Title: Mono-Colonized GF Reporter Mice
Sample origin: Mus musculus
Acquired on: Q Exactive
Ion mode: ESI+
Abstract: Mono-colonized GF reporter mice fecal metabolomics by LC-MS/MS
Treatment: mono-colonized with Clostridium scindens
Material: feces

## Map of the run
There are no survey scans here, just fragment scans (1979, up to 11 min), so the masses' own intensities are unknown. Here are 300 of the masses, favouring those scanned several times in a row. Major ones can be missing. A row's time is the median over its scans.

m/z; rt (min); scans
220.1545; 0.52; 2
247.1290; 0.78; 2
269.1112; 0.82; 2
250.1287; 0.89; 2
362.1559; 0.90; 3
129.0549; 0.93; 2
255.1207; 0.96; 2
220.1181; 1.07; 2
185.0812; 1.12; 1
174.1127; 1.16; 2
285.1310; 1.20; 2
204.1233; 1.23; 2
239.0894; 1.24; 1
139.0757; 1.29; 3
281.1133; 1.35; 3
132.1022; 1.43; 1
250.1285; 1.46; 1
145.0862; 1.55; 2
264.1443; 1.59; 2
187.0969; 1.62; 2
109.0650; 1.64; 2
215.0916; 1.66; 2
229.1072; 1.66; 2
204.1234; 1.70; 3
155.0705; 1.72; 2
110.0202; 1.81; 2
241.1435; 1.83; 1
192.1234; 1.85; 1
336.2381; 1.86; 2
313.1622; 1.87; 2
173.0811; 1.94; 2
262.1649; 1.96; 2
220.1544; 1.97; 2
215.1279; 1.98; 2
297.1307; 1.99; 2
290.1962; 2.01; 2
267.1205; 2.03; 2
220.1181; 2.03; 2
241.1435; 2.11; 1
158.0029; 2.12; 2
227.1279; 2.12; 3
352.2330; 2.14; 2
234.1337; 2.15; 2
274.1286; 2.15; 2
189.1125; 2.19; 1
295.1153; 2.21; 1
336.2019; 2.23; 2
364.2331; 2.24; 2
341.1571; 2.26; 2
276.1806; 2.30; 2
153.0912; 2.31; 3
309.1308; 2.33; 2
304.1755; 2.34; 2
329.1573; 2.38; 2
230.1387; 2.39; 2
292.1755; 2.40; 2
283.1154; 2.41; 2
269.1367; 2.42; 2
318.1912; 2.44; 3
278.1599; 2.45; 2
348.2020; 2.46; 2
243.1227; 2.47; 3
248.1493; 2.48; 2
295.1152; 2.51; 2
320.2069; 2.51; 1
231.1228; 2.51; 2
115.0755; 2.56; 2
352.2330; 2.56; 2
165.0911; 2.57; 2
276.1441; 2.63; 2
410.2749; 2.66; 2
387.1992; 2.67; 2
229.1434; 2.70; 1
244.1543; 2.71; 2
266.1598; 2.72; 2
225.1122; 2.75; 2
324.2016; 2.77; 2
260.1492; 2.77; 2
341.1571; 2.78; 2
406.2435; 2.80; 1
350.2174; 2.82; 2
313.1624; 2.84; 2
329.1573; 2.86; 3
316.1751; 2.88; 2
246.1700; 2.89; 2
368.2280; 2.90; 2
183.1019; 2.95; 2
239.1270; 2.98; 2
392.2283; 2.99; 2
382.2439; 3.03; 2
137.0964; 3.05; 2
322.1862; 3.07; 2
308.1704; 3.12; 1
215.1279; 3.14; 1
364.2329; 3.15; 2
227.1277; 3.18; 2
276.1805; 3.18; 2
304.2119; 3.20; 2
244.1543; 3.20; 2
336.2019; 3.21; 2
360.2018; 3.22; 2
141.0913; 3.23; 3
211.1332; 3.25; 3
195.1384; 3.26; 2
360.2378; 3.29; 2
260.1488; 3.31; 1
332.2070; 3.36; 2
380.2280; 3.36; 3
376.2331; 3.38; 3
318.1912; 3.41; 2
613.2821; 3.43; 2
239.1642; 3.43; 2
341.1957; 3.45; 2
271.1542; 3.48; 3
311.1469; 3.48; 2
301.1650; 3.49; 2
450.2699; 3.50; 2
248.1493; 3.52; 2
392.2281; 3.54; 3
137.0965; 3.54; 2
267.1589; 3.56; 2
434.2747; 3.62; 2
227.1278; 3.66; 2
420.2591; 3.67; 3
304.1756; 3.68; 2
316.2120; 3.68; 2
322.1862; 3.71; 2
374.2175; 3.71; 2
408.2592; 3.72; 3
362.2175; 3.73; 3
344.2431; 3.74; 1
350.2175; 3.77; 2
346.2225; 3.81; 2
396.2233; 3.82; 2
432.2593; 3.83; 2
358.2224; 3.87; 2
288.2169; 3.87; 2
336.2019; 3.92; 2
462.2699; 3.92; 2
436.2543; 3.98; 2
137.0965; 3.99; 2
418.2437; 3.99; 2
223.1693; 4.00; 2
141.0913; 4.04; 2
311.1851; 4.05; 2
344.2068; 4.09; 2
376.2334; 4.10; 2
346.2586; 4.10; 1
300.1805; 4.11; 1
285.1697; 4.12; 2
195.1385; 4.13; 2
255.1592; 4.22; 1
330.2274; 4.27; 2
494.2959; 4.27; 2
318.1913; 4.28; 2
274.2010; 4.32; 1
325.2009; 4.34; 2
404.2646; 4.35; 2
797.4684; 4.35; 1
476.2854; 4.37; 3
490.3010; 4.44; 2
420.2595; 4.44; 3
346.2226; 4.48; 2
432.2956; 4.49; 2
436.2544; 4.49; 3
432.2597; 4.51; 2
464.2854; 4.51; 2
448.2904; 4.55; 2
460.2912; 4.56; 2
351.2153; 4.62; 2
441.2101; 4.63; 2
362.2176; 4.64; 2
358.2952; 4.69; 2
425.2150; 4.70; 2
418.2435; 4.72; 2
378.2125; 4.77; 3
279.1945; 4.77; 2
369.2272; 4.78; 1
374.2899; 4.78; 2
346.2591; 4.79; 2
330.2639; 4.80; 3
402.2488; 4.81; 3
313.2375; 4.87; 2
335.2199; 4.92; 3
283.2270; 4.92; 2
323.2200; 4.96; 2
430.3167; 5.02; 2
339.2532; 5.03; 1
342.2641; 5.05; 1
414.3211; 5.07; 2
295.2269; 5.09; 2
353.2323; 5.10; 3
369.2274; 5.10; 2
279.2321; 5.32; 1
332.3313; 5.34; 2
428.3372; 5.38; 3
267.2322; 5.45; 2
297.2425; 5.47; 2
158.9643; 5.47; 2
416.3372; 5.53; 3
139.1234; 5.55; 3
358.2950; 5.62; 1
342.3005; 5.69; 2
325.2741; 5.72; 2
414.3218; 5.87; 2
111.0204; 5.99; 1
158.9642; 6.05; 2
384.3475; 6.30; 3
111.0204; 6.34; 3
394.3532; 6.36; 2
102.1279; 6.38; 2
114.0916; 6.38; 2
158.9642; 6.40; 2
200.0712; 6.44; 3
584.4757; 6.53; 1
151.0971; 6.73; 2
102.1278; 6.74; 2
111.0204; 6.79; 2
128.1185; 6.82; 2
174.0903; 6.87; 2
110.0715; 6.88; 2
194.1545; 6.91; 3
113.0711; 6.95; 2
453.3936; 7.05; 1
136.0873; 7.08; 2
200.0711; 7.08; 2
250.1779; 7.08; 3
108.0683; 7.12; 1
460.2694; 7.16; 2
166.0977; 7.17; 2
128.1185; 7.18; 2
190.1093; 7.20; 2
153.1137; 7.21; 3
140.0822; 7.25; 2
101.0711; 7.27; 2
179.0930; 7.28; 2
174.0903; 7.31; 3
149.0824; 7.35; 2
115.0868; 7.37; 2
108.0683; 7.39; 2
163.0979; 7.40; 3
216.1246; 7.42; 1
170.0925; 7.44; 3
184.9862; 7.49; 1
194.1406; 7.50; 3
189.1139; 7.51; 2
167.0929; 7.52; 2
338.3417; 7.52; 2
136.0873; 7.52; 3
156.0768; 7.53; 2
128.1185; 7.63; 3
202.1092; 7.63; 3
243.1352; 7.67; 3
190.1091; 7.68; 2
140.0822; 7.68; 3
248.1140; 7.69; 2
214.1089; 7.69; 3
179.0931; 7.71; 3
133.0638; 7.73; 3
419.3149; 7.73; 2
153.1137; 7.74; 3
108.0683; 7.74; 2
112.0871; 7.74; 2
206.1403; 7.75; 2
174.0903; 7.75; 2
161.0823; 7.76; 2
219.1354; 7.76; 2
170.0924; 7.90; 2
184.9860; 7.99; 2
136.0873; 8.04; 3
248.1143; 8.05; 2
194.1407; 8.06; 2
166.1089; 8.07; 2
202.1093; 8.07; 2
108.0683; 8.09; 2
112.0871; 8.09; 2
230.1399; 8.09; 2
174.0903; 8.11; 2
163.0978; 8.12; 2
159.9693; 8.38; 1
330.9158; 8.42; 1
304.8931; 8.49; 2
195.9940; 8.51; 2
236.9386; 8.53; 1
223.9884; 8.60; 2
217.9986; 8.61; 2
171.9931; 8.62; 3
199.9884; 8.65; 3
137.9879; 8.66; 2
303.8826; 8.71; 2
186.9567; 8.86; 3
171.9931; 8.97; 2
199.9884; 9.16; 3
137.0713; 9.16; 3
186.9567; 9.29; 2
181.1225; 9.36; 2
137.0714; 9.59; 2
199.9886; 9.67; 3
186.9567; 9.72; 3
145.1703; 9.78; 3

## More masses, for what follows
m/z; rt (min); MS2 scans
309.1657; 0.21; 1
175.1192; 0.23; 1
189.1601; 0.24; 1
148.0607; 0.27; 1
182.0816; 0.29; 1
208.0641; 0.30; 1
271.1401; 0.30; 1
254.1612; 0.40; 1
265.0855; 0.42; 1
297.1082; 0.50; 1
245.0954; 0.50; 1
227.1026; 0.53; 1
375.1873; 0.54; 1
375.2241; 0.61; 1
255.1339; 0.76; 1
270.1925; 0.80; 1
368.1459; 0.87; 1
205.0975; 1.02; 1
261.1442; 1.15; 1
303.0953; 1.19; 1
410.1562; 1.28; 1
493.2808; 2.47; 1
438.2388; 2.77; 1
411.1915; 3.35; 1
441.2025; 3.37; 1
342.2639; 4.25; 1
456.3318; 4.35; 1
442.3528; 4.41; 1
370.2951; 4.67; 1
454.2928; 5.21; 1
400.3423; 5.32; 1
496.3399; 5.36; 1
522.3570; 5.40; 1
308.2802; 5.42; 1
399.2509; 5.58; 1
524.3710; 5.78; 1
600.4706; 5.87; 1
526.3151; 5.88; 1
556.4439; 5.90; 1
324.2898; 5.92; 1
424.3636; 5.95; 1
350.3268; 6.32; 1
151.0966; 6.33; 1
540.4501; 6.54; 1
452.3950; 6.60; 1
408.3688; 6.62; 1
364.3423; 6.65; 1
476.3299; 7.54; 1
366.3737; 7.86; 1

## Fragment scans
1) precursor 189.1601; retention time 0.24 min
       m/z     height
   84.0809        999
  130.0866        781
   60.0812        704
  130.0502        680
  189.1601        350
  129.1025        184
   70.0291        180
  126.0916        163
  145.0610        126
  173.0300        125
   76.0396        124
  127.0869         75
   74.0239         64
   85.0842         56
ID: Tentative: Nepsilon,nepsilon,nepsilon-trimethyllysine (C9H20N2O2, [M+H]+), NC(CCCC[N+](C)(C)C)C(=O)[O-], or a close isomer. Compound class: Organic acids and derivatives / Carboxylic acids and derivatives.
Fragment ions: 60.0812 C3H10N+ | 84.0809 C5H10N+ | 130.0866 C6H12NO2+ loss of C3H9N | 189.1601 C9H21N2O2+ (precursor)

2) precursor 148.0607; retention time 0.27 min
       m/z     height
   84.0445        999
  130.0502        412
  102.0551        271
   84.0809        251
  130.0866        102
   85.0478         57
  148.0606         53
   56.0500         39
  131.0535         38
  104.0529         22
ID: Level 2: glutamic acid | C5H9NO4 | [M+H]+ | NC(CCC(=O)O)C(=O)O. Belongs to Carboxylic acids and derivatives.
Fragment ions: 56.0500 C3H6N+ loss of C2H4O4 | 84.0445 C4H6NO+ loss of CH2O2 + H2O | 102.0551 C4H8NO2+ loss of CH2O2 | 130.0502 C5H8NO3+ loss of H2O | 148.0606 C5H10NO4+ (precursor)

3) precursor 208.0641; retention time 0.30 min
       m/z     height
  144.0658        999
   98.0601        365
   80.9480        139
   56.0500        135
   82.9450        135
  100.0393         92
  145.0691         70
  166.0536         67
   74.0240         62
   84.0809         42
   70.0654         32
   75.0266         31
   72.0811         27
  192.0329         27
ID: [M+H]+ of C7H13NO4S; best candidate, uncertain: N-Acetylmethionine sulfoxide, CC(=O)NC(CCS(C)=O)C(=O)O. Confidence 0.65. Class: Carboxylic acids and derivatives.
Fragment ions: 56.0500 C3H6N+ | 74.0240 C2H4NO2+ | 84.0809 C5H10N+ | 98.0601 C5H8NO+ | 100.0393 C4H6NO2+ | 144.0658 C6H10NO3+ loss of CH4OS | 166.0536 C5H12NO3S+ loss of C2H2O
Chance of each structure for C7H13NO4S [M+H]+: 0.65 N-Acetylmethionine sulfoxide, CC(=O)NC(CCS(C)=O)C(=O)O | 0.35 not listed

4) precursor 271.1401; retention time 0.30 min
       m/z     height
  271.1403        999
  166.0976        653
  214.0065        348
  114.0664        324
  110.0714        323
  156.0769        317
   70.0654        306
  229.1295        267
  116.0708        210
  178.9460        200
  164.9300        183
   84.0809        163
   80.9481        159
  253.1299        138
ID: [M+H]+ of C11H18N4O4; best candidate, uncertain: CC(=O)NC(CCCNc1nc(O)c(C)[nH]1)C(=O)O. Confidence 0.55. Class: Carboxylic acids and derivatives.
Fragment ions: 70.0654 C4H8N+ | 84.0809 C5H10N+ | 110.0714 C5H8N3+ | 114.0664 C4H8N3O+ | 116.0708 C5H10NO2+ | 156.0769 C6H10N3O2+ | 166.0976 C8H12N3O+ | 229.1295 C9H17N4O3+ loss of C2H2O | 253.1299 C11H17N4O3+ loss of H2O | 271.1403 C11H19N4O4+ (precursor)
Chance of each structure for C11H18N4O4 [M+H]+: 0.55 CC(=O)NC(CCCNc1nc(O)c(C)[nH]1)C(=O)O | 0.45 not listed

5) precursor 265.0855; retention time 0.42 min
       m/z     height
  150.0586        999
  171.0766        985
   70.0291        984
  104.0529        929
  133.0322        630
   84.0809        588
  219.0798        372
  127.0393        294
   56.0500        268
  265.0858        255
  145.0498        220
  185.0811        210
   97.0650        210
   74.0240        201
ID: [M+H]+ of C9H16N2O5S, probably CSCCC(NC(=O)CC(N)C(=O)O)C(=O)O. Confidence 0.77.
Fragment ions: 56.0500 C3H6N+ | 70.0291 C3H4NO+ | 74.0240 C2H4NO2+ | 84.0809 C5H10N+ | 97.0650 C6H9O+ | 104.0529 C4H10NS+ | 127.0393 C6H7O3+ | 133.0322 C5H9O2S+ from *C(CCSC)C(=O)O | 145.0498 C6H9O4+ | 150.0586 C5H12NO2S+ from *NC(CCSC)C(=O)O | 171.0766 C7H11N2O3+ loss of C2H6O2S | 185.0811 C9H13O4+ loss of H4N2OS | 219.0798 C8H15N2O3S+ loss of CH2O2 | 265.0858 C9H17N2O5S+ (precursor)
Chance of each structure for C9H16N2O5S [M+H]+: 0.77 CSCCC(NC(=O)CC(N)C(=O)O)C(=O)O | 0.23 not listed

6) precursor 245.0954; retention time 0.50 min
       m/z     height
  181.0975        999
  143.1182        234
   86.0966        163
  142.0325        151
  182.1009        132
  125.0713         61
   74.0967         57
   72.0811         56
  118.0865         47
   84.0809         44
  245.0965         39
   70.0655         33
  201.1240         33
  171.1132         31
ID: Tentatively Cyclo(L-Pro-OMet), C[S+]([O-])CCC1NC(=O)C2CCCN2C1=O or a related isomer (C10H16N2O3S, [M+H]+). Confidence 0.60.
Fragment ions: 72.0811 C4H10N+ | 74.0967 C4H12N+ | 84.0809 C5H10N+ | 86.0966 C5H12N+ | 118.0865 C5H12NO2+ | 125.0713 C6H9N2O+ | 142.0325 C6H8NOS+ | 143.1182 C7H15N2O+ | 181.0975 C9H13N2O2+ loss of CH4OS | 245.0965 C10H17N2O3S+ (precursor)

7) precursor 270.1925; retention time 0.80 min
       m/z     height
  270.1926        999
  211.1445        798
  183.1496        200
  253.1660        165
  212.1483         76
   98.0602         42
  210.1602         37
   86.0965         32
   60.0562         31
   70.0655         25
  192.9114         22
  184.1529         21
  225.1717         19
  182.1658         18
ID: Tentatively cyclo(L-Leu-Arg), CC(C)CC1NC(=O)C(CCCNC(=N)N)NC1=O or a related isomer (C12H23N5O2, [M+H]+). Confidence 0.51. Class: Carboxylic acids and derivatives.
Fragment ions: 98.0602 C5H8NO+ | 183.1496 C10H19N2O+ loss of C2H5N3O | 210.1602 C11H20N3O+ loss of CH4N2O | 211.1445 C11H19N2O2+ loss of CH5N3 | 253.1660 C12H21N4O2+ loss of NH3 | 270.1926 C12H24N5O2+ (precursor)
Chance of each structure for C12H23N5O2 [M+H]+: 0.36 cyclo(L-Leu-Arg), CC(C)CC1NC(=O)C(CCCNC(=N)N)NC1=O | 0.08 CCC(C)C1NC(=O)C(CCCNC(=N)N)NC1=O (in silico) | 0.56 not listed

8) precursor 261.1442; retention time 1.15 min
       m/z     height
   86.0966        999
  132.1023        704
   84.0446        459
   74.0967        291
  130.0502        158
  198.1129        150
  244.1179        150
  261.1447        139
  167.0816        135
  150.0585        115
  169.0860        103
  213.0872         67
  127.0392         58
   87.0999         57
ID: Tentative: gamma-Glutamylleucine (C11H20N2O5, [M+H]+), CC(C)CC(N=C(O)CCC(N)C(=O)O)C(=O)O, or a close isomer. Belongs to Organic acids and derivatives > Carboxylic acids and derivatives.
Fragment ions: 84.0446 C4H6NO+ | 86.0966 C5H12N+ | 130.0502 C5H8NO3+ | 132.1023 C6H14NO2+ | 169.0860 C9H13O3+ loss of C2H8N2O2 | 198.1129 C10H16NO3+ loss of CH5NO2 | 244.1179 C11H18NO5+ loss of NH3 | 261.1447 C11H21N2O5+ (precursor)

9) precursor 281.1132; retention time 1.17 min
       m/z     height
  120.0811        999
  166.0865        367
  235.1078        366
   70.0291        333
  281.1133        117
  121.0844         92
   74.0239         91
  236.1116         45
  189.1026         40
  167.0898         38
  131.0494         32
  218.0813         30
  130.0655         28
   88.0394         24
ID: [M+H]+ of C13H16N2O5; best candidate, uncertain: beta-aspartyl-phenylalanine, NC(CC(=O)NC(Cc1ccccc1)C(=O)O)C(=O)O. Confidence 0.62.
Fragment ions: 70.0291 C3H4NO+ | 74.0239 C2H4NO2+ | 120.0811 C8H10N+ | 166.0865 C9H12NO2+ | 189.1026 C11H13N2O+ loss of C2H4O4 | 235.1078 C12H15N2O3+ loss of CH2O2 | 281.1133 C13H17N2O5+ (precursor)
Chance of each structure for C13H16N2O5 [M+H]+: 0.62 beta-aspartyl-phenylalanine, NC(CC(=O)NC(Cc1ccccc1)C(=O)O)C(=O)O | 0.05 Asp-Phe, NC(CC(=O)O)C(=O)NC(Cc1ccccc1)C(=O)O | 0.33 not listed

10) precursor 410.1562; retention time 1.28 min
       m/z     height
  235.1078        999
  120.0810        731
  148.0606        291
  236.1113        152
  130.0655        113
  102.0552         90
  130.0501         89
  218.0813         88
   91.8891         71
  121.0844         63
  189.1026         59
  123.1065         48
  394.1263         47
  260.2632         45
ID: Tentatively Asp-Phe-Glu, NC(CC(=O)O)C(=O)NC(Cc1ccccc1)C(=O)NC(CCC(=O)O)C(=O)O or a related isomer (C18H23N3O8, [M+H]+). Confidence 0.62.
Fragment ions: 102.0552 C4H8NO2+ | 120.0810 C8H10N+ | 130.0501 C5H8NO3+ | 130.0655 C9H8N+ | 148.0606 C5H10NO4+ | 189.1026 C11H13N2O+ | 218.0813 C12H12NO3+ | 235.1078 C12H15N2O3+ | 394.1263 C17H20N3O8+ loss of CH4

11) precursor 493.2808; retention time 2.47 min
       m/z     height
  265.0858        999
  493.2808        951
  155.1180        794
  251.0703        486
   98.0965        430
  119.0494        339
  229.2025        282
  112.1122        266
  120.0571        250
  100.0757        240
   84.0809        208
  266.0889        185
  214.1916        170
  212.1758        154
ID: Tentatively O=C1C2c3cc(ccc3OC2c2ccc(O)cc2)C2CC(O)=NCCCN1CCCCNCCCN2 or a related isomer (C28H36N4O4, [M+H]+). Confidence 0.51.
Fragment ions: 84.0809 C5H10N+ | 98.0965 C6H12N+ | 100.0757 C5H10NO+ | 112.1122 C7H14N+ | 119.0494 C8H7O+ | 120.0571 C8H8O+• | 155.1180 C8H15N2O+ | 212.1758 C11H22N3O+ | 214.1916 C11H24N3O+ | 229.2025 C11H25N4O+ | 251.0703 C16H11O3+ | 265.0858 C17H13O3+ | 493.2808 C28H37N4O4+ (precursor)
Chance of each structure for C28H36N4O4 [M+H]+: 0.35 O=C1C2c3cc(ccc3OC2c2ccc(O)cc2)C2CC(O)=NCCCN1CCCCNCCCN2 | 0.12 O=C1CC2NCCCNCCCCN(CCCN1)C(=O)C=Cc1ccc(O)c(c1)Oc1ccc2cc1 | 0.11 O=C1CC2NCCCNCCCCN(CCCN1)C(=O)C1c3c(cccc32)OC1c1ccc(O)cc1 | 0.06 O=C1CC2NCCCCNCCCN(CCCN1)C(=O)C1c3cc2ccc3OC1c1ccc(O)cc1 | 0.36 not listed

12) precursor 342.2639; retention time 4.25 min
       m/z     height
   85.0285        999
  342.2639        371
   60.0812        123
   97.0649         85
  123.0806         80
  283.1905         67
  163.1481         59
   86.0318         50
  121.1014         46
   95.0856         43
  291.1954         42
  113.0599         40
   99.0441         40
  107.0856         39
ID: [M+H]+ of CAR 12:1, C19H35NO4 (rule-based lipid annotation).
Fragment ions: 60.0812 C3H10N+ | 85.0285 C4H5O2+ | 95.0856 C7H11+ | 97.0649 C6H9O+ | 163.1481 C12H19+ | 283.1905 C16H27O4+ loss of C3H9N | 342.2639 C19H36NO4+ (precursor)

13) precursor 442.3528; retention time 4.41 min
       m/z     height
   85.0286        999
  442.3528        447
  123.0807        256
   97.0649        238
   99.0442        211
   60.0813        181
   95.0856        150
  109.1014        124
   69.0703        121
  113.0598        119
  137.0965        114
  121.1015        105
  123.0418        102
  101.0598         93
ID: Fragments are those of a acylcarnitine. Mass fits CAR 18:1;O, C25H47NO5, as [M+H]+.
Fragment ions: 60.0813 C3H10N+ | 69.0703 C5H9+ | 85.0286 C4H5O2+ | 95.0856 C7H11+ | 97.0649 C6H9O+ | 99.0442 C5H7O2+ | 101.0598 C5H9O2+ | 109.1014 C8H13+ | 113.0598 C6H9O2+ | 442.3528 C25H48NO5+ (precursor)

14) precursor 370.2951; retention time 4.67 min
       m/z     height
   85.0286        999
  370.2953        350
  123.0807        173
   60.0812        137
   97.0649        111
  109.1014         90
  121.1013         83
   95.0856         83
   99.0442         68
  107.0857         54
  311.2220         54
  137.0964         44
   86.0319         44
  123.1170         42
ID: CAR 14:1, C21H39NO4, [M+H]+; acylcarnitine by its class-specific fragments.
Fragment ions: 60.0812 C3H10N+ | 85.0286 C4H5O2+ | 95.0856 C7H11+ | 97.0649 C6H9O+ | 99.0442 C5H7O2+ | 107.0857 C8H11+ | 109.1014 C8H13+ | 123.1170 C9H15+ | 311.2220 C18H31O4+ loss of C3H9N | 370.2953 C21H40NO4+ (precursor)

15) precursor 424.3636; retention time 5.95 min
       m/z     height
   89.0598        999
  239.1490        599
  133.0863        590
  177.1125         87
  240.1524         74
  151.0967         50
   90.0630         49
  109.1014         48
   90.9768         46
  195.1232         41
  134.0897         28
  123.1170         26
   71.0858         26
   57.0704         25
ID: Likely Laureth-5, CCCCCCCCCCCCOCCOCCOCCOCCOCCO or a close isomer (C22H46O6, [M+NH4]+). Confidence 0.78. Class: Organooxygen compounds.
Fragment ions: 109.1014 C8H13+ | 151.0967 C6H15O4+ | 195.1232 C8H19O5+ | 239.1490 C10H23O6+
Chance of each structure for C22H46O6 [M+NH4]+: 0.49 Laureth-5, CCCCCCCCCCCCOCCOCCOCCOCCOCCO | 0.17 CCCCCCCCCCC(C)OCCOCCOCCOCCOCCO | 0.09 CCCCCCCCCC(CC)OCCOCCOCCOCCOCCO | 0.04 CCCCCCCC(CCCC)OCCOCCOCCOCCOCCO | 0.21 not listed

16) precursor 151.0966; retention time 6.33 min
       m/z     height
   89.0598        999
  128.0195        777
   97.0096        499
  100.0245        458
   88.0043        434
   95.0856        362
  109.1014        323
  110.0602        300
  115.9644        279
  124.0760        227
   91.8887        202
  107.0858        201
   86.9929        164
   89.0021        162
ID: [M+H]+ of C6H14O4, probably Triethylene glycol, OCCOCCOCCO. Much of the strong signal is not assigned to this ion.

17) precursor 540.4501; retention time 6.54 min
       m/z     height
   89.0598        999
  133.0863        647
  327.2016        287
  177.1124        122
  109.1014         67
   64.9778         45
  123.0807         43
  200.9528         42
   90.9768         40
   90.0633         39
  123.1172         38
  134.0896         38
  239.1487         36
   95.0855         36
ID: Tentatively CCCCCCCCCCCCCCOCCOCCOCCOCCOCCOCCOCCO or a related isomer (C28H58O8, [M+NH4]+). Confidence 0.58. Class: Organooxygen compounds.
Fragment ions: 109.1014 C8H13+ | 327.2016 C14H31O8+

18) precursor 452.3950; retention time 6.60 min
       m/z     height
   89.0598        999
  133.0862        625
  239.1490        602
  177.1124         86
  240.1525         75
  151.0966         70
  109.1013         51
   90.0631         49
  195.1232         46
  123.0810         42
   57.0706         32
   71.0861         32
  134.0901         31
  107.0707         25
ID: Likely CCCCCCCCCCCCCCOCCOCCOCCOCCOCCO or a close isomer (C24H50O6, [M+NH4]+). Confidence 0.74. Class: Organooxygen compounds.
Fragment ions: 109.1013 C8H13+ | 151.0966 C6H15O4+ | 195.1232 C8H19O5+ | 239.1490 C10H23O6+

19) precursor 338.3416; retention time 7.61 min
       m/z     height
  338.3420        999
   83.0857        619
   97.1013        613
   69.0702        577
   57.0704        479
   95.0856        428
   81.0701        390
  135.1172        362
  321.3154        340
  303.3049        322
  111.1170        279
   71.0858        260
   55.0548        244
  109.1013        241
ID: Lipid FA 22:1 amide (C22H43NO, [M+H]+), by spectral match. The chain is known only by its carbons and double bonds. Compound class: fatty acid amide.
Fragment ions: 55.0548 C4H7+ | 57.0704 C4H9+ | 69.0702 C5H9+ | 71.0858 C5H11+ | 81.0701 C6H9+ | 83.0857 C6H11+ | 95.0856 C7H11+ | 97.1013 C7H13+ | 109.1013 C8H13+ | 111.1170 C8H15+ | 135.1172 C10H15+ | 303.3049 C22H39+ loss of H2O + NH3 | 321.3154 C22H41O+ loss of NH3 | 338.3420 C22H44NO+ (precursor)

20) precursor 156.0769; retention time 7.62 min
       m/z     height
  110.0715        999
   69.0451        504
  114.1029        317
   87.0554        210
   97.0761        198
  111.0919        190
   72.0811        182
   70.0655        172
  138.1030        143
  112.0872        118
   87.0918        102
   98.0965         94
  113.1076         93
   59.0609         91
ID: [M+H]+ of C6H9N3O2; best candidate, uncertain: histidine, NC(Cc1c[nH]cn1)C(=O)O. Confidence 0.63.
Fragment ions: 59.0609 C2H7N2+ loss of C4H3NO2 | 69.0451 C3H5N2+ loss of C3H5NO2 | 70.0655 C4H8N+ loss of C2H2N2O2 | 72.0811 C4H10N+ loss of C2N2O2 | 87.0554 C3H7N2O+ loss of C3H3NO | 97.0761 C5H9N2+ loss of CHNO2 | 110.0715 C5H8N3+ loss of CH2O2 | 112.0872 C5H10N3+ loss of CO2
Chance of each structure for C6H9N3O2 [M+H]+: 0.63 histidine, NC(Cc1c[nH]cn1)C(=O)O | 0.37 not listed

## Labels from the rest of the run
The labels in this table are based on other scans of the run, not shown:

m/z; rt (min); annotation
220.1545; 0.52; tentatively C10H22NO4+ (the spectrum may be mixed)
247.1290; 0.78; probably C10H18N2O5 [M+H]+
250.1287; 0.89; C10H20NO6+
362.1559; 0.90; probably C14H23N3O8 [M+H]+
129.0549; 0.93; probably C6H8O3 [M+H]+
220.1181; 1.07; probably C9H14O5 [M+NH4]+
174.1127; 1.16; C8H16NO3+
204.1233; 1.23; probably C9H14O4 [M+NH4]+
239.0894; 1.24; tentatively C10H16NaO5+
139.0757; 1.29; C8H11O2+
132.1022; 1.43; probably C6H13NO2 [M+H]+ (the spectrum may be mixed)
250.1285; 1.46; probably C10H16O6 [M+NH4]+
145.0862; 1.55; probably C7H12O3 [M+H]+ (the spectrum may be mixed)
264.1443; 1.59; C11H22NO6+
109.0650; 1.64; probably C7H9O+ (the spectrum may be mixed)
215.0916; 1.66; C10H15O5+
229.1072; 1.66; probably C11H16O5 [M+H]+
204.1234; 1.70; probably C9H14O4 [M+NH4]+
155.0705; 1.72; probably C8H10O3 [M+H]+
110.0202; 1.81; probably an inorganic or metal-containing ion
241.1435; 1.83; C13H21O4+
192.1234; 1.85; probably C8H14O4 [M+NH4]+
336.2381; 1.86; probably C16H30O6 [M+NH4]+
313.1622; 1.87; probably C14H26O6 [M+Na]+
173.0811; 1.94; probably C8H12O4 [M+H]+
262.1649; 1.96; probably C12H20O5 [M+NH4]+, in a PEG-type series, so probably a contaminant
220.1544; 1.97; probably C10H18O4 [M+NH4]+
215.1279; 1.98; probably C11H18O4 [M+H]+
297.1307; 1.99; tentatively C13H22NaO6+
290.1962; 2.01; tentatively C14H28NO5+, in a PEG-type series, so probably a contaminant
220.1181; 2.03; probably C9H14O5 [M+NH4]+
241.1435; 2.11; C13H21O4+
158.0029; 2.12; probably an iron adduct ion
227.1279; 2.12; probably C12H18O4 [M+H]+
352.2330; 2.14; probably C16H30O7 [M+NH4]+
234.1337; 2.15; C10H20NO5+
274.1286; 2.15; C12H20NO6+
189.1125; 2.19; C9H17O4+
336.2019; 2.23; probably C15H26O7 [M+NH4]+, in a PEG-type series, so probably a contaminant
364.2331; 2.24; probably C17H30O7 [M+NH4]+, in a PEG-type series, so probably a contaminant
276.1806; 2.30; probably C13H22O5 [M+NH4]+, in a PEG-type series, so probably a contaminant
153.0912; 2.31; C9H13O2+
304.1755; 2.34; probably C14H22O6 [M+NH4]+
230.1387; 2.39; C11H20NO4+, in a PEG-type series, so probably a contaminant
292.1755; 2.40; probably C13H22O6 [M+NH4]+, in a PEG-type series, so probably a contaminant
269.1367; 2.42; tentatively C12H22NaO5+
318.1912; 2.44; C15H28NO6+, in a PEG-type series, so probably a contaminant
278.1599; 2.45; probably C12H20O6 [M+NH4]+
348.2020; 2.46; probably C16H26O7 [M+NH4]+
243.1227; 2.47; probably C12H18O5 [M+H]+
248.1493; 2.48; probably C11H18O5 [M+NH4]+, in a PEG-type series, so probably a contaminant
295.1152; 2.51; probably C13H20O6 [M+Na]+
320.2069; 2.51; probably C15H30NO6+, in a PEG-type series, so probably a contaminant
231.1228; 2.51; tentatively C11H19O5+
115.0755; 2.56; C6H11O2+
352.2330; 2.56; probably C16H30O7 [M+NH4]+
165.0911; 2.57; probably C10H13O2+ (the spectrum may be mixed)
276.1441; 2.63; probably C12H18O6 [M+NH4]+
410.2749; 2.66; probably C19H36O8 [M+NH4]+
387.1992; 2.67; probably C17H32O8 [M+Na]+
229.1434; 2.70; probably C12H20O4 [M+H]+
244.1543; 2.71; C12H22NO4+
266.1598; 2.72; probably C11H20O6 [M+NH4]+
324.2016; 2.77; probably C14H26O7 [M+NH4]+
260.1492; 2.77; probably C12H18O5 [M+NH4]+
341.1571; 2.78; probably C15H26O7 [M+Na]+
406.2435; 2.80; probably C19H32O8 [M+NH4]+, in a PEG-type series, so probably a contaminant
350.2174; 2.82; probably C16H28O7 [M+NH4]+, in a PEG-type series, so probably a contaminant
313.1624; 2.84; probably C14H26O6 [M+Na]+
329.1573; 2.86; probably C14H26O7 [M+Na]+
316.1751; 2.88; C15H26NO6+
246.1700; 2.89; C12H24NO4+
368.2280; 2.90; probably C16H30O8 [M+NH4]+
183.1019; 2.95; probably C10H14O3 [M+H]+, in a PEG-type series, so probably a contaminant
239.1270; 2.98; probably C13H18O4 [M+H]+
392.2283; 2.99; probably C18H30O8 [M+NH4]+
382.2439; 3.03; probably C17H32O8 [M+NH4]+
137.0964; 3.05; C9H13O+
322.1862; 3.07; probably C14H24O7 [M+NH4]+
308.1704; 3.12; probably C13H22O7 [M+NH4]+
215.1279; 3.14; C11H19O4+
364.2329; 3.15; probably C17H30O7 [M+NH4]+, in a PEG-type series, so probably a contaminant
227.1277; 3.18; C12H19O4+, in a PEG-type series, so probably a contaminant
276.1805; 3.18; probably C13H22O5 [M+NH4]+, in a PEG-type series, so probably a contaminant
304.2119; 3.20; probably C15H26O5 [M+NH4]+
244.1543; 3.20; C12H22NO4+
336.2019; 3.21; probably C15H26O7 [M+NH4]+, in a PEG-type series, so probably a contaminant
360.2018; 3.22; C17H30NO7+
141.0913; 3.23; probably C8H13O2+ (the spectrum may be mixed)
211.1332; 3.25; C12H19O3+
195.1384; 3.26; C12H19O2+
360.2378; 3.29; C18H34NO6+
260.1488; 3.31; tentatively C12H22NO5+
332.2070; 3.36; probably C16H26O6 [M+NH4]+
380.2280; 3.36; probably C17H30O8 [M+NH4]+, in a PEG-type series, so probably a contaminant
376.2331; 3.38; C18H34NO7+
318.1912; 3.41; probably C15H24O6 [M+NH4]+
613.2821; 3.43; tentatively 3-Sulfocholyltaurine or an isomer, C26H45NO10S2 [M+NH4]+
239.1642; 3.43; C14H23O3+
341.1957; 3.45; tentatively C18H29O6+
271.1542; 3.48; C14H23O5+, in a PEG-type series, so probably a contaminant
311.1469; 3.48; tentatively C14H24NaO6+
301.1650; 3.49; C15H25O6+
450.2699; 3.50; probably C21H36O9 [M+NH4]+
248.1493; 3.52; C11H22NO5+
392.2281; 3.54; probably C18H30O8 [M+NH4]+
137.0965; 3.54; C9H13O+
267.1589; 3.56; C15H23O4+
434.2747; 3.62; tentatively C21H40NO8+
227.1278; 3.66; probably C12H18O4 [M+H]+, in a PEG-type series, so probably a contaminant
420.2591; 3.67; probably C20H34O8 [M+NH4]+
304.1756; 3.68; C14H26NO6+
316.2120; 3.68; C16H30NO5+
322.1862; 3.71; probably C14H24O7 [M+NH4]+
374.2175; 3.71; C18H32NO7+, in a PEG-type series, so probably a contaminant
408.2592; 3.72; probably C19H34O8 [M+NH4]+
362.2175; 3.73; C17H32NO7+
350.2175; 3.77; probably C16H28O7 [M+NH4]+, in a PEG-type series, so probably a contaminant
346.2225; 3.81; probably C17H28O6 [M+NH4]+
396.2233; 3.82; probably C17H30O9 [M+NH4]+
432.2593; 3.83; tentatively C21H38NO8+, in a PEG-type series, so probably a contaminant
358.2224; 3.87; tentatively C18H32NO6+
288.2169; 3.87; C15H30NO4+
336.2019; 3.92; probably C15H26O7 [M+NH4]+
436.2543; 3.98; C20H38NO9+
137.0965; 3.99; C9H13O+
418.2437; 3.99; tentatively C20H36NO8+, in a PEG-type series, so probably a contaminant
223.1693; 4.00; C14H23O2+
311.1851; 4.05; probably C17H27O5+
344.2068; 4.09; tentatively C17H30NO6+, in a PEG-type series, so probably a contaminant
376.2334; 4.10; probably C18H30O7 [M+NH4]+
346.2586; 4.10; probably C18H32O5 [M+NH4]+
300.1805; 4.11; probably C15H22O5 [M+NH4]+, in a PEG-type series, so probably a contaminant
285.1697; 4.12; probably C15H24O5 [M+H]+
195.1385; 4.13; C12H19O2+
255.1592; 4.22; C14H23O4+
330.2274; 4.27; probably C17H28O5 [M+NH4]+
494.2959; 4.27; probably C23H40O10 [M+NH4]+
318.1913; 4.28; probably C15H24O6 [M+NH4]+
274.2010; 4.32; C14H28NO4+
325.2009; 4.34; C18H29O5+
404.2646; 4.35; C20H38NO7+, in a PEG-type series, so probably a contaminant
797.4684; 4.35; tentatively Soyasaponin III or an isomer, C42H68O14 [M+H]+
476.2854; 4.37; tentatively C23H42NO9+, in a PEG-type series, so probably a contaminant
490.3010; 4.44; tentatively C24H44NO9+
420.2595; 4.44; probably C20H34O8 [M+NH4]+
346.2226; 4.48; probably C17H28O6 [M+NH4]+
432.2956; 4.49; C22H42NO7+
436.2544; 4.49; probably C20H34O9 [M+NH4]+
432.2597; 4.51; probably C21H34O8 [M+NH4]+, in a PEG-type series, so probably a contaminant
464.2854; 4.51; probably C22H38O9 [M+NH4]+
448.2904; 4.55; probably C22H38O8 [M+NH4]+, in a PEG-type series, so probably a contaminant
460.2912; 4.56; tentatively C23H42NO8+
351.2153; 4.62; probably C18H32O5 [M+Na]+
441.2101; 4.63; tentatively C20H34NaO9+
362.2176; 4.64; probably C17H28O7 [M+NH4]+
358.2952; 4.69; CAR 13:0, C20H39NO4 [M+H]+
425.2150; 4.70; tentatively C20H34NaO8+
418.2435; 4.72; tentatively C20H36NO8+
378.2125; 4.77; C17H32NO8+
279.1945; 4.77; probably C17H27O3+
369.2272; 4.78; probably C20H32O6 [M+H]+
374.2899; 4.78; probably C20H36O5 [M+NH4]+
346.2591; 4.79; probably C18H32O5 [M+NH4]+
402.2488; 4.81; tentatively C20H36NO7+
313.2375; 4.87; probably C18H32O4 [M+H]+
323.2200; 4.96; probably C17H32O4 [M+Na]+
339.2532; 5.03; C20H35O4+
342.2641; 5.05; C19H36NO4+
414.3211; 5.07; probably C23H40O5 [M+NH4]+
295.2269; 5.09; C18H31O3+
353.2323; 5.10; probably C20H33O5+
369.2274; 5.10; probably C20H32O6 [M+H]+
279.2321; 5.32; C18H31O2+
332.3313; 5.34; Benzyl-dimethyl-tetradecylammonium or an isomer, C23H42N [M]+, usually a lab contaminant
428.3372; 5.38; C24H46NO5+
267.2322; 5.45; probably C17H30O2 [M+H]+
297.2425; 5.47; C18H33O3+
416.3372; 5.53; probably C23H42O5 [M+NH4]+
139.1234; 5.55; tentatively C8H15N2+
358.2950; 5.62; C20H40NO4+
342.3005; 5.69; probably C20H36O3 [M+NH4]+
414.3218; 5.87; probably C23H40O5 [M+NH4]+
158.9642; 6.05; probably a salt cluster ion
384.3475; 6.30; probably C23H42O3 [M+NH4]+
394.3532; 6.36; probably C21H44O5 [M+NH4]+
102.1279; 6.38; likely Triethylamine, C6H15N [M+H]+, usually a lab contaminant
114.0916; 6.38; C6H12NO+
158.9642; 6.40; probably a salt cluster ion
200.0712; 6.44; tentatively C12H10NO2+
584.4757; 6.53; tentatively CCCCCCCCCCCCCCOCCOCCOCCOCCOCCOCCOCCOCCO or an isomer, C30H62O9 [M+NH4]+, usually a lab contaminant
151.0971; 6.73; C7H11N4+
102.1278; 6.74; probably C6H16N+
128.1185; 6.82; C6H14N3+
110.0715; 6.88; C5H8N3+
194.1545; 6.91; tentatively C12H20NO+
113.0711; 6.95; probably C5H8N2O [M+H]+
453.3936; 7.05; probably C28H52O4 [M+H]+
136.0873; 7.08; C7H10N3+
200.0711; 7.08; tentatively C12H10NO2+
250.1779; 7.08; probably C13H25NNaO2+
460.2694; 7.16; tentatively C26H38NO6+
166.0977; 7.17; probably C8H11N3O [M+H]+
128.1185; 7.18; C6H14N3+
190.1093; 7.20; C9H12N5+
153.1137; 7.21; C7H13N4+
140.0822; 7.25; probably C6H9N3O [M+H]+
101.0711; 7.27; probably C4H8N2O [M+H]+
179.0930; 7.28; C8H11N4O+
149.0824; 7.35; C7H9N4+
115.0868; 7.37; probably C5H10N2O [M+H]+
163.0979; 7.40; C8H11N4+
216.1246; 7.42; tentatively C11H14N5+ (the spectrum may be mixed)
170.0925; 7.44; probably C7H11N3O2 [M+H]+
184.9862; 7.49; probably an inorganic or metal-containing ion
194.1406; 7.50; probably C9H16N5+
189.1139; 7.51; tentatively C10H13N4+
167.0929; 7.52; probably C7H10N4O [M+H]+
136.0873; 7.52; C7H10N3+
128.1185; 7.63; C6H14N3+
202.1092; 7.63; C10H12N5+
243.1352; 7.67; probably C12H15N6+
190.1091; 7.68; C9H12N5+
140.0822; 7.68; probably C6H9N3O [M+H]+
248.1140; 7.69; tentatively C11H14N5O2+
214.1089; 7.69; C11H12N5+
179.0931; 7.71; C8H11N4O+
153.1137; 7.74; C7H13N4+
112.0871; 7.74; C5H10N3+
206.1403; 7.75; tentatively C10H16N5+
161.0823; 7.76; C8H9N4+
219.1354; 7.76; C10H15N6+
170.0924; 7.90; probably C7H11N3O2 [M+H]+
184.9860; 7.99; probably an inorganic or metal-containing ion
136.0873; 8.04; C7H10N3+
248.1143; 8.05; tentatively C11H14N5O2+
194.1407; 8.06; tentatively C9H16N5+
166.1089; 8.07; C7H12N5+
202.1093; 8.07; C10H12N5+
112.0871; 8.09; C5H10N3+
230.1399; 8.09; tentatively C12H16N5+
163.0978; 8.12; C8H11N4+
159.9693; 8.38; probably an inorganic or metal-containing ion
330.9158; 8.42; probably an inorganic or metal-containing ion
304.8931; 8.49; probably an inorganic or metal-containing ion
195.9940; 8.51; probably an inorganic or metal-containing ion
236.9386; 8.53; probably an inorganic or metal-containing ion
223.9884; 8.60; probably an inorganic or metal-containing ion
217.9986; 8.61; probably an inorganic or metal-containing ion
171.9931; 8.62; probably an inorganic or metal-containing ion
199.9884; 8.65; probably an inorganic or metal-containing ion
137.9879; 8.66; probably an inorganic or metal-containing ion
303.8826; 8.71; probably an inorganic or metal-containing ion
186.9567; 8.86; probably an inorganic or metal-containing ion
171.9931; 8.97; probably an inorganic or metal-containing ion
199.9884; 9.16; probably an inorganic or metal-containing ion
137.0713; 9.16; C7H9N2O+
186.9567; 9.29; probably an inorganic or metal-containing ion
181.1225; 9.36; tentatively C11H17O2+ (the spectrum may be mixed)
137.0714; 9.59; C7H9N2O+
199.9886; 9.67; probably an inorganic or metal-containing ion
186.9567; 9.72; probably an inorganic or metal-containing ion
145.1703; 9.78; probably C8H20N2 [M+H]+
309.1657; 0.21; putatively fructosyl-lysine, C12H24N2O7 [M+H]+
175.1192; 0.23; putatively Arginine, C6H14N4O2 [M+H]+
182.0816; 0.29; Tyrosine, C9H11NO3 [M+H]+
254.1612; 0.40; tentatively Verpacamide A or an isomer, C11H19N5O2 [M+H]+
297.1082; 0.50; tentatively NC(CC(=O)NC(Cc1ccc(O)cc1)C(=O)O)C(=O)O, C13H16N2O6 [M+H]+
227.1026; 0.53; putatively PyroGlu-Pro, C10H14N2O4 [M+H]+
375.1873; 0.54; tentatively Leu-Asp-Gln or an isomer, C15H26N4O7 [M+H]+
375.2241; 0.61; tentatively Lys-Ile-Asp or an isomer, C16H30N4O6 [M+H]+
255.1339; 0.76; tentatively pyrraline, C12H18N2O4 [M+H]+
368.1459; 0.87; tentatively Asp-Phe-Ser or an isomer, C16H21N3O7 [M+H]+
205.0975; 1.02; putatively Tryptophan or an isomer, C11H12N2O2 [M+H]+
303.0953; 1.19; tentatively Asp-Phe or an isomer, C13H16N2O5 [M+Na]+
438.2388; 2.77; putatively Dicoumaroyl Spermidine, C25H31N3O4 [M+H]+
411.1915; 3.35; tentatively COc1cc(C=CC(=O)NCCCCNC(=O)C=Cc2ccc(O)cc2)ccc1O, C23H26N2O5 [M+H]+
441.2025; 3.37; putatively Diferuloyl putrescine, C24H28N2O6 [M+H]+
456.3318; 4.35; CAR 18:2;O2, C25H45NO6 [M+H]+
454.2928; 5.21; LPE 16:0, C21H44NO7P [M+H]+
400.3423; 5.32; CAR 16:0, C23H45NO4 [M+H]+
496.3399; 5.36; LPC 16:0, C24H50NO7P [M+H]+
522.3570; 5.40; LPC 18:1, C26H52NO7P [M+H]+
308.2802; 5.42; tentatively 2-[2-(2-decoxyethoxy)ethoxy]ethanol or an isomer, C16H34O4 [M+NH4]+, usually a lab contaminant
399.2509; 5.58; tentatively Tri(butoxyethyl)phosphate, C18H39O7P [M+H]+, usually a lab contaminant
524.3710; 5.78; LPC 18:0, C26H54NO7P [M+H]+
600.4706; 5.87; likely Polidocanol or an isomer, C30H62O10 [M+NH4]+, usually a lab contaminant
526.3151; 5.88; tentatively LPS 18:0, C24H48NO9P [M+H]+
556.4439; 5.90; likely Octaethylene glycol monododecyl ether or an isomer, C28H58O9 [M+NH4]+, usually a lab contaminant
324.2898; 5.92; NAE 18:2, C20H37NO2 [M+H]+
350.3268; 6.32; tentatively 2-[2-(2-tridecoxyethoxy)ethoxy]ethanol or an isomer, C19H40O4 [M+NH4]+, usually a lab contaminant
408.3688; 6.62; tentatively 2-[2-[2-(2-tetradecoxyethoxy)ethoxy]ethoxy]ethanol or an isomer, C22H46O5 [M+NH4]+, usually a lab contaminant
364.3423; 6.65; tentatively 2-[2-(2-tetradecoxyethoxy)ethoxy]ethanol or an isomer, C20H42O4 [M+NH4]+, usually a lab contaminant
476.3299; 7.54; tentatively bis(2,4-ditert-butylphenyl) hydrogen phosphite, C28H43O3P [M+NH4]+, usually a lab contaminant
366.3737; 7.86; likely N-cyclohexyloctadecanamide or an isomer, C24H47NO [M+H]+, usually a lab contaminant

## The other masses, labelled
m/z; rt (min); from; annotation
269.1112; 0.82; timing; probably [M+Na]+ of the molecule that gives 247.1290 (C10H18N2O5)
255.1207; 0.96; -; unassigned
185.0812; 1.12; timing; probably [M+H-H2O]+ of the molecule that gives 220.1181 (C9H14O5)
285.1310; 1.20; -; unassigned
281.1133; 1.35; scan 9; tentatively beta-aspartyl-phenylalanine, C13H16N2O5 [M+H]+
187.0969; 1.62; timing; probably [M+H]+ of the molecule that gives 204.1234 (C9H14O4)
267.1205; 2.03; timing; probably [M+Na]+ of the molecule that gives 262.1649 (C12H20O5), in a PEG-type series, so probably a contaminant
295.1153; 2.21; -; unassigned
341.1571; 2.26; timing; probably [M+Na]+ of the molecule that gives 336.2019 (C15H26O7), in a PEG-type series, so probably a contaminant
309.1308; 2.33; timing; probably [M+Na]+ of the molecule that gives 304.1755 (C14H22O6)
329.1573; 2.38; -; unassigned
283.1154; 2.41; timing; probably [M+Na]+ of the molecule that gives 278.1599 (C12H20O6)
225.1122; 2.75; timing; probably [M+H-H2O]+ of the molecule that gives 260.1492 (C12H18O5)
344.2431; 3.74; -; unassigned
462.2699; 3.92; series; probably an ethoxylated polymer, in a series with steps of C2H4O
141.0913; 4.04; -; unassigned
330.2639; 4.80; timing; probably [M+NH4]+ of the molecule that gives 313.2375 (C18H32O4)
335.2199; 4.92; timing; probably [M+Na]+ of the molecule that gives 313.2375 (C18H32O4)
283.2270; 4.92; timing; probably [M+H-H2O]+ of the molecule that gives 323.2200 (C17H32O4)
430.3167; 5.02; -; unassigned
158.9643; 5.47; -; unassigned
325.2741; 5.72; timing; probably [M+H]+ of the molecule that gives 342.3005 (C20H36O3)
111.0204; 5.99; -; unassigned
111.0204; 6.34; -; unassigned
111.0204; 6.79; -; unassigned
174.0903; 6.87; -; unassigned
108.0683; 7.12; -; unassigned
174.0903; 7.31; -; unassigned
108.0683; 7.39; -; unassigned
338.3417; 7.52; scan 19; putatively FA 22:1 amide, C22H43NO [M+H]+, usually a lab contaminant
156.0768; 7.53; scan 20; tentatively histidine, C6H9N3O2 [M+H]+
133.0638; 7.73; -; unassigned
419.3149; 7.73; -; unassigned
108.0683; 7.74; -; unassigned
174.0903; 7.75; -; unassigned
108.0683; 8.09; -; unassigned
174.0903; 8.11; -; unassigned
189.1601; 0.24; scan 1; tentatively Nepsilon,nepsilon,nepsilon-trimethyllysine or an isomer, C9H20N2O2 [M+H]+
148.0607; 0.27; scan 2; putatively glutamic acid, C5H9NO4 [M+H]+
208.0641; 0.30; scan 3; tentatively N-Acetylmethionine sulfoxide, C7H13NO4S [M+H]+
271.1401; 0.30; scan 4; tentatively CC(=O)NC(CCCNc1nc(O)c(C)[nH]1)C(=O)O, C11H18N4O4 [M+H]+
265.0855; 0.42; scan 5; likely CSCCC(NC(=O)CC(N)C(=O)O)C(=O)O, C9H16N2O5S [M+H]+
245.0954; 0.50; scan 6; tentatively Cyclo(L-Pro-OMet) or an isomer, C10H16N2O3S [M+H]+
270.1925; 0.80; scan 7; tentatively cyclo(L-Leu-Arg) or an isomer, C12H23N5O2 [M+H]+
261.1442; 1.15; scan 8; tentatively gamma-Glutamylleucine or an isomer, C11H20N2O5 [M+H]+
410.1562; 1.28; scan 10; tentatively Asp-Phe-Glu or an isomer, C18H23N3O8 [M+H]+
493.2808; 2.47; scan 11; tentatively O=C1C2c3cc(ccc3OC2c2ccc(O)cc2)C2CC(O)=NCCCN1CCCCNCCCN2 or an isomer, C28H36N4O4 [M+H]+
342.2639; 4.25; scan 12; CAR 12:1, C19H35NO4 [M+H]+
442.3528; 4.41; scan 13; CAR 18:1;O, C25H47NO5 [M+H]+
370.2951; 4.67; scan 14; CAR 14:1, C21H39NO4 [M+H]+
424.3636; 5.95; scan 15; likely Laureth-5 or an isomer, C22H46O6 [M+NH4]+, usually a lab contaminant
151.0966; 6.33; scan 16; likely Triethylene glycol, C6H14O4 [M+H]+ (the spectrum may be mixed), usually a lab contaminant
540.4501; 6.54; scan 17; tentatively CCCCCCCCCCCCCCOCCOCCOCCOCCOCCOCCOCCO or an isomer, C28H58O8 [M+NH4]+, usually a lab contaminant
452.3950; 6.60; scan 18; likely CCCCCCCCCCCCCCOCCOCCOCCOCCOCCO or an isomer, C24H50O6 [M+NH4]+, usually a lab contaminant

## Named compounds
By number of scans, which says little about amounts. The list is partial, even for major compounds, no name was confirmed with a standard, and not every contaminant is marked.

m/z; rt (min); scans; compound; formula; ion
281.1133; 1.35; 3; tentatively beta-aspartyl-phenylalanine; C13H16N2O5; [M+H]+
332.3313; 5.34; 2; Benzyl-dimethyl-tetradecylammonium or an isomer, usually a lab contaminant; C23H42N; [M]+
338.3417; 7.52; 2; putatively FA 22:1 amide, usually a lab contaminant; C22H43NO; [M+H]+
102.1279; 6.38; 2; likely Triethylamine, usually a lab contaminant; C6H15N; [M+H]+
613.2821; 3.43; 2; tentatively 3-Sulfocholyltaurine or an isomer; C26H45NO10S2; [M+NH4]+
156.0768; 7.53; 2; tentatively histidine; C6H9N3O2; [M+H]+
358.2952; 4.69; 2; CAR 13:0; C20H39NO4; [M+H]+
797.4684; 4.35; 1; tentatively Soyasaponin III or an isomer; C42H68O14; [M+H]+
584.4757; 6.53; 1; tentatively CCCCCCCCCCCCCCOCCOCCOCCOCCOCCOCCOCCOCCO or an isomer, usually a lab contaminant; C30H62O9; [M+NH4]+
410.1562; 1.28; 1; tentatively Asp-Phe-Glu or an isomer; C18H23N3O8; [M+H]+
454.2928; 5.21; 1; LPE 16:0; C21H44NO7P; [M+H]+
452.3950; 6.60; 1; likely CCCCCCCCCCCCCCOCCOCCOCCOCCOCCO or an isomer, usually a lab contaminant; C24H50O6; [M+NH4]+
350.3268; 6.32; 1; tentatively 2-[2-(2-tridecoxyethoxy)ethoxy]ethanol or an isomer, usually a lab contaminant; C19H40O4; [M+NH4]+
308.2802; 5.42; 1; tentatively 2-[2-(2-decoxyethoxy)ethoxy]ethanol or an isomer, usually a lab contaminant; C16H34O4; [M+NH4]+
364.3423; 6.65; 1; tentatively 2-[2-(2-tetradecoxyethoxy)ethoxy]ethanol or an isomer, usually a lab contaminant; C20H42O4; [M+NH4]+
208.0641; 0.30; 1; tentatively N-Acetylmethionine sulfoxide; C7H13NO4S; [M+H]+
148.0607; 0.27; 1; putatively glutamic acid; C5H9NO4; [M+H]+
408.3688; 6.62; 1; tentatively 2-[2-[2-(2-tetradecoxyethoxy)ethoxy]ethoxy]ethanol or an isomer, usually a lab contaminant; C22H46O5; [M+NH4]+
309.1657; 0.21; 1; putatively fructosyl-lysine; C12H24N2O7; [M+H]+
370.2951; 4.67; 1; CAR 14:1; C21H39NO4; [M+H]+
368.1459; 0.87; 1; tentatively Asp-Phe-Ser or an isomer; C16H21N3O7; [M+H]+
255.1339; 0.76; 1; tentatively pyrraline; C12H18N2O4; [M+H]+
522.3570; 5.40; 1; LPC 18:1; C26H52NO7P; [M+H]+
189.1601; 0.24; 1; tentatively Nepsilon,nepsilon,nepsilon-trimethyllysine or an isomer; C9H20N2O2; [M+H]+
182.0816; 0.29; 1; Tyrosine; C9H11NO3; [M+H]+
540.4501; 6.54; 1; tentatively CCCCCCCCCCCCCCOCCOCCOCCOCCOCCOCCOCCO or an isomer, usually a lab contaminant; C28H58O8; [M+NH4]+
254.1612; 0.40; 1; tentatively Verpacamide A or an isomer; C11H19N5O2; [M+H]+
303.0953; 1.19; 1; tentatively Asp-Phe or an isomer; C13H16N2O5; [M+Na]+
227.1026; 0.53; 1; putatively PyroGlu-Pro; C10H14N2O4; [M+H]+
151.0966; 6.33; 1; likely Triethylene glycol (the spectrum may be mixed), usually a lab contaminant; C6H14O4; [M+H]+
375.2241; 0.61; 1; tentatively Lys-Ile-Asp or an isomer; C16H30N4O6; [M+H]+
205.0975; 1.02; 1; putatively Tryptophan or an isomer; C11H12N2O2; [M+H]+
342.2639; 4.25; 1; CAR 12:1; C19H35NO4; [M+H]+
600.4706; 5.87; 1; likely Polidocanol or an isomer, usually a lab contaminant; C30H62O10; [M+NH4]+
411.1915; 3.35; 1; tentatively COc1cc(C=CC(=O)NCCCCNC(=O)C=Cc2ccc(O)cc2)ccc1O; C23H26N2O5; [M+H]+
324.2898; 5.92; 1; NAE 18:2; C20H37NO2; [M+H]+
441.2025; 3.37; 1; putatively Diferuloyl putrescine; C24H28N2O6; [M+H]+
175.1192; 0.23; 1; putatively Arginine; C6H14N4O2; [M+H]+
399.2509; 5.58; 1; tentatively Tri(butoxyethyl)phosphate, usually a lab contaminant; C18H39O7P; [M+H]+
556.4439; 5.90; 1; likely Octaethylene glycol monododecyl ether or an isomer, usually a lab contaminant; C28H58O9; [M+NH4]+
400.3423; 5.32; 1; CAR 16:0; C23H45NO4; [M+H]+
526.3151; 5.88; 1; tentatively LPS 18:0; C24H48NO9P; [M+H]+
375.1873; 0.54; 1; tentatively Leu-Asp-Gln or an isomer; C15H26N4O7; [M+H]+
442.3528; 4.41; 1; CAR 18:1;O; C25H47NO5; [M+H]+
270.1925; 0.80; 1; tentatively cyclo(L-Leu-Arg) or an isomer; C12H23N5O2; [M+H]+
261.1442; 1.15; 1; tentatively gamma-Glutamylleucine or an isomer; C11H20N2O5; [M+H]+
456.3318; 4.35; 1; CAR 18:2;O2; C25H45NO6; [M+H]+
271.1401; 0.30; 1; tentatively CC(=O)NC(CCCNc1nc(O)c(C)[nH]1)C(=O)O; C11H18N4O4; [M+H]+
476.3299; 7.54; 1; tentatively bis(2,4-ditert-butylphenyl) hydrogen phosphite, usually a lab contaminant; C28H43O3P; [M+NH4]+
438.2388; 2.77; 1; putatively Dicoumaroyl Spermidine; C25H31N3O4; [M+H]+
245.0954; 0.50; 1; tentatively Cyclo(L-Pro-OMet) or an isomer; C10H16N2O3S; [M+H]+
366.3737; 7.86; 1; likely N-cyclohexyloctadecanamide or an isomer, usually a lab contaminant; C24H47NO; [M+H]+
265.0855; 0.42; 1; likely CSCCC(NC(=O)CC(N)C(=O)O)C(=O)O; C9H16N2O5S; [M+H]+
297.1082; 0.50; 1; tentatively NC(CC(=O)NC(Cc1ccc(O)cc1)C(=O)O)C(=O)O; C13H16N2O6; [M+H]+
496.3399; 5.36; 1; LPC 16:0; C24H50NO7P; [M+H]+
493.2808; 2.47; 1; tentatively O=C1C2c3cc(ccc3OC2c2ccc(O)cc2)C2CC(O)=NCCCN1CCCCNCCCN2 or an isomer; C28H36N4O4; [M+H]+
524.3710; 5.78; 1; LPC 18:0; C26H54NO7P; [M+H]+
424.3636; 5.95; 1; likely Laureth-5 or an isomer, usually a lab contaminant; C22H46O6; [M+NH4]+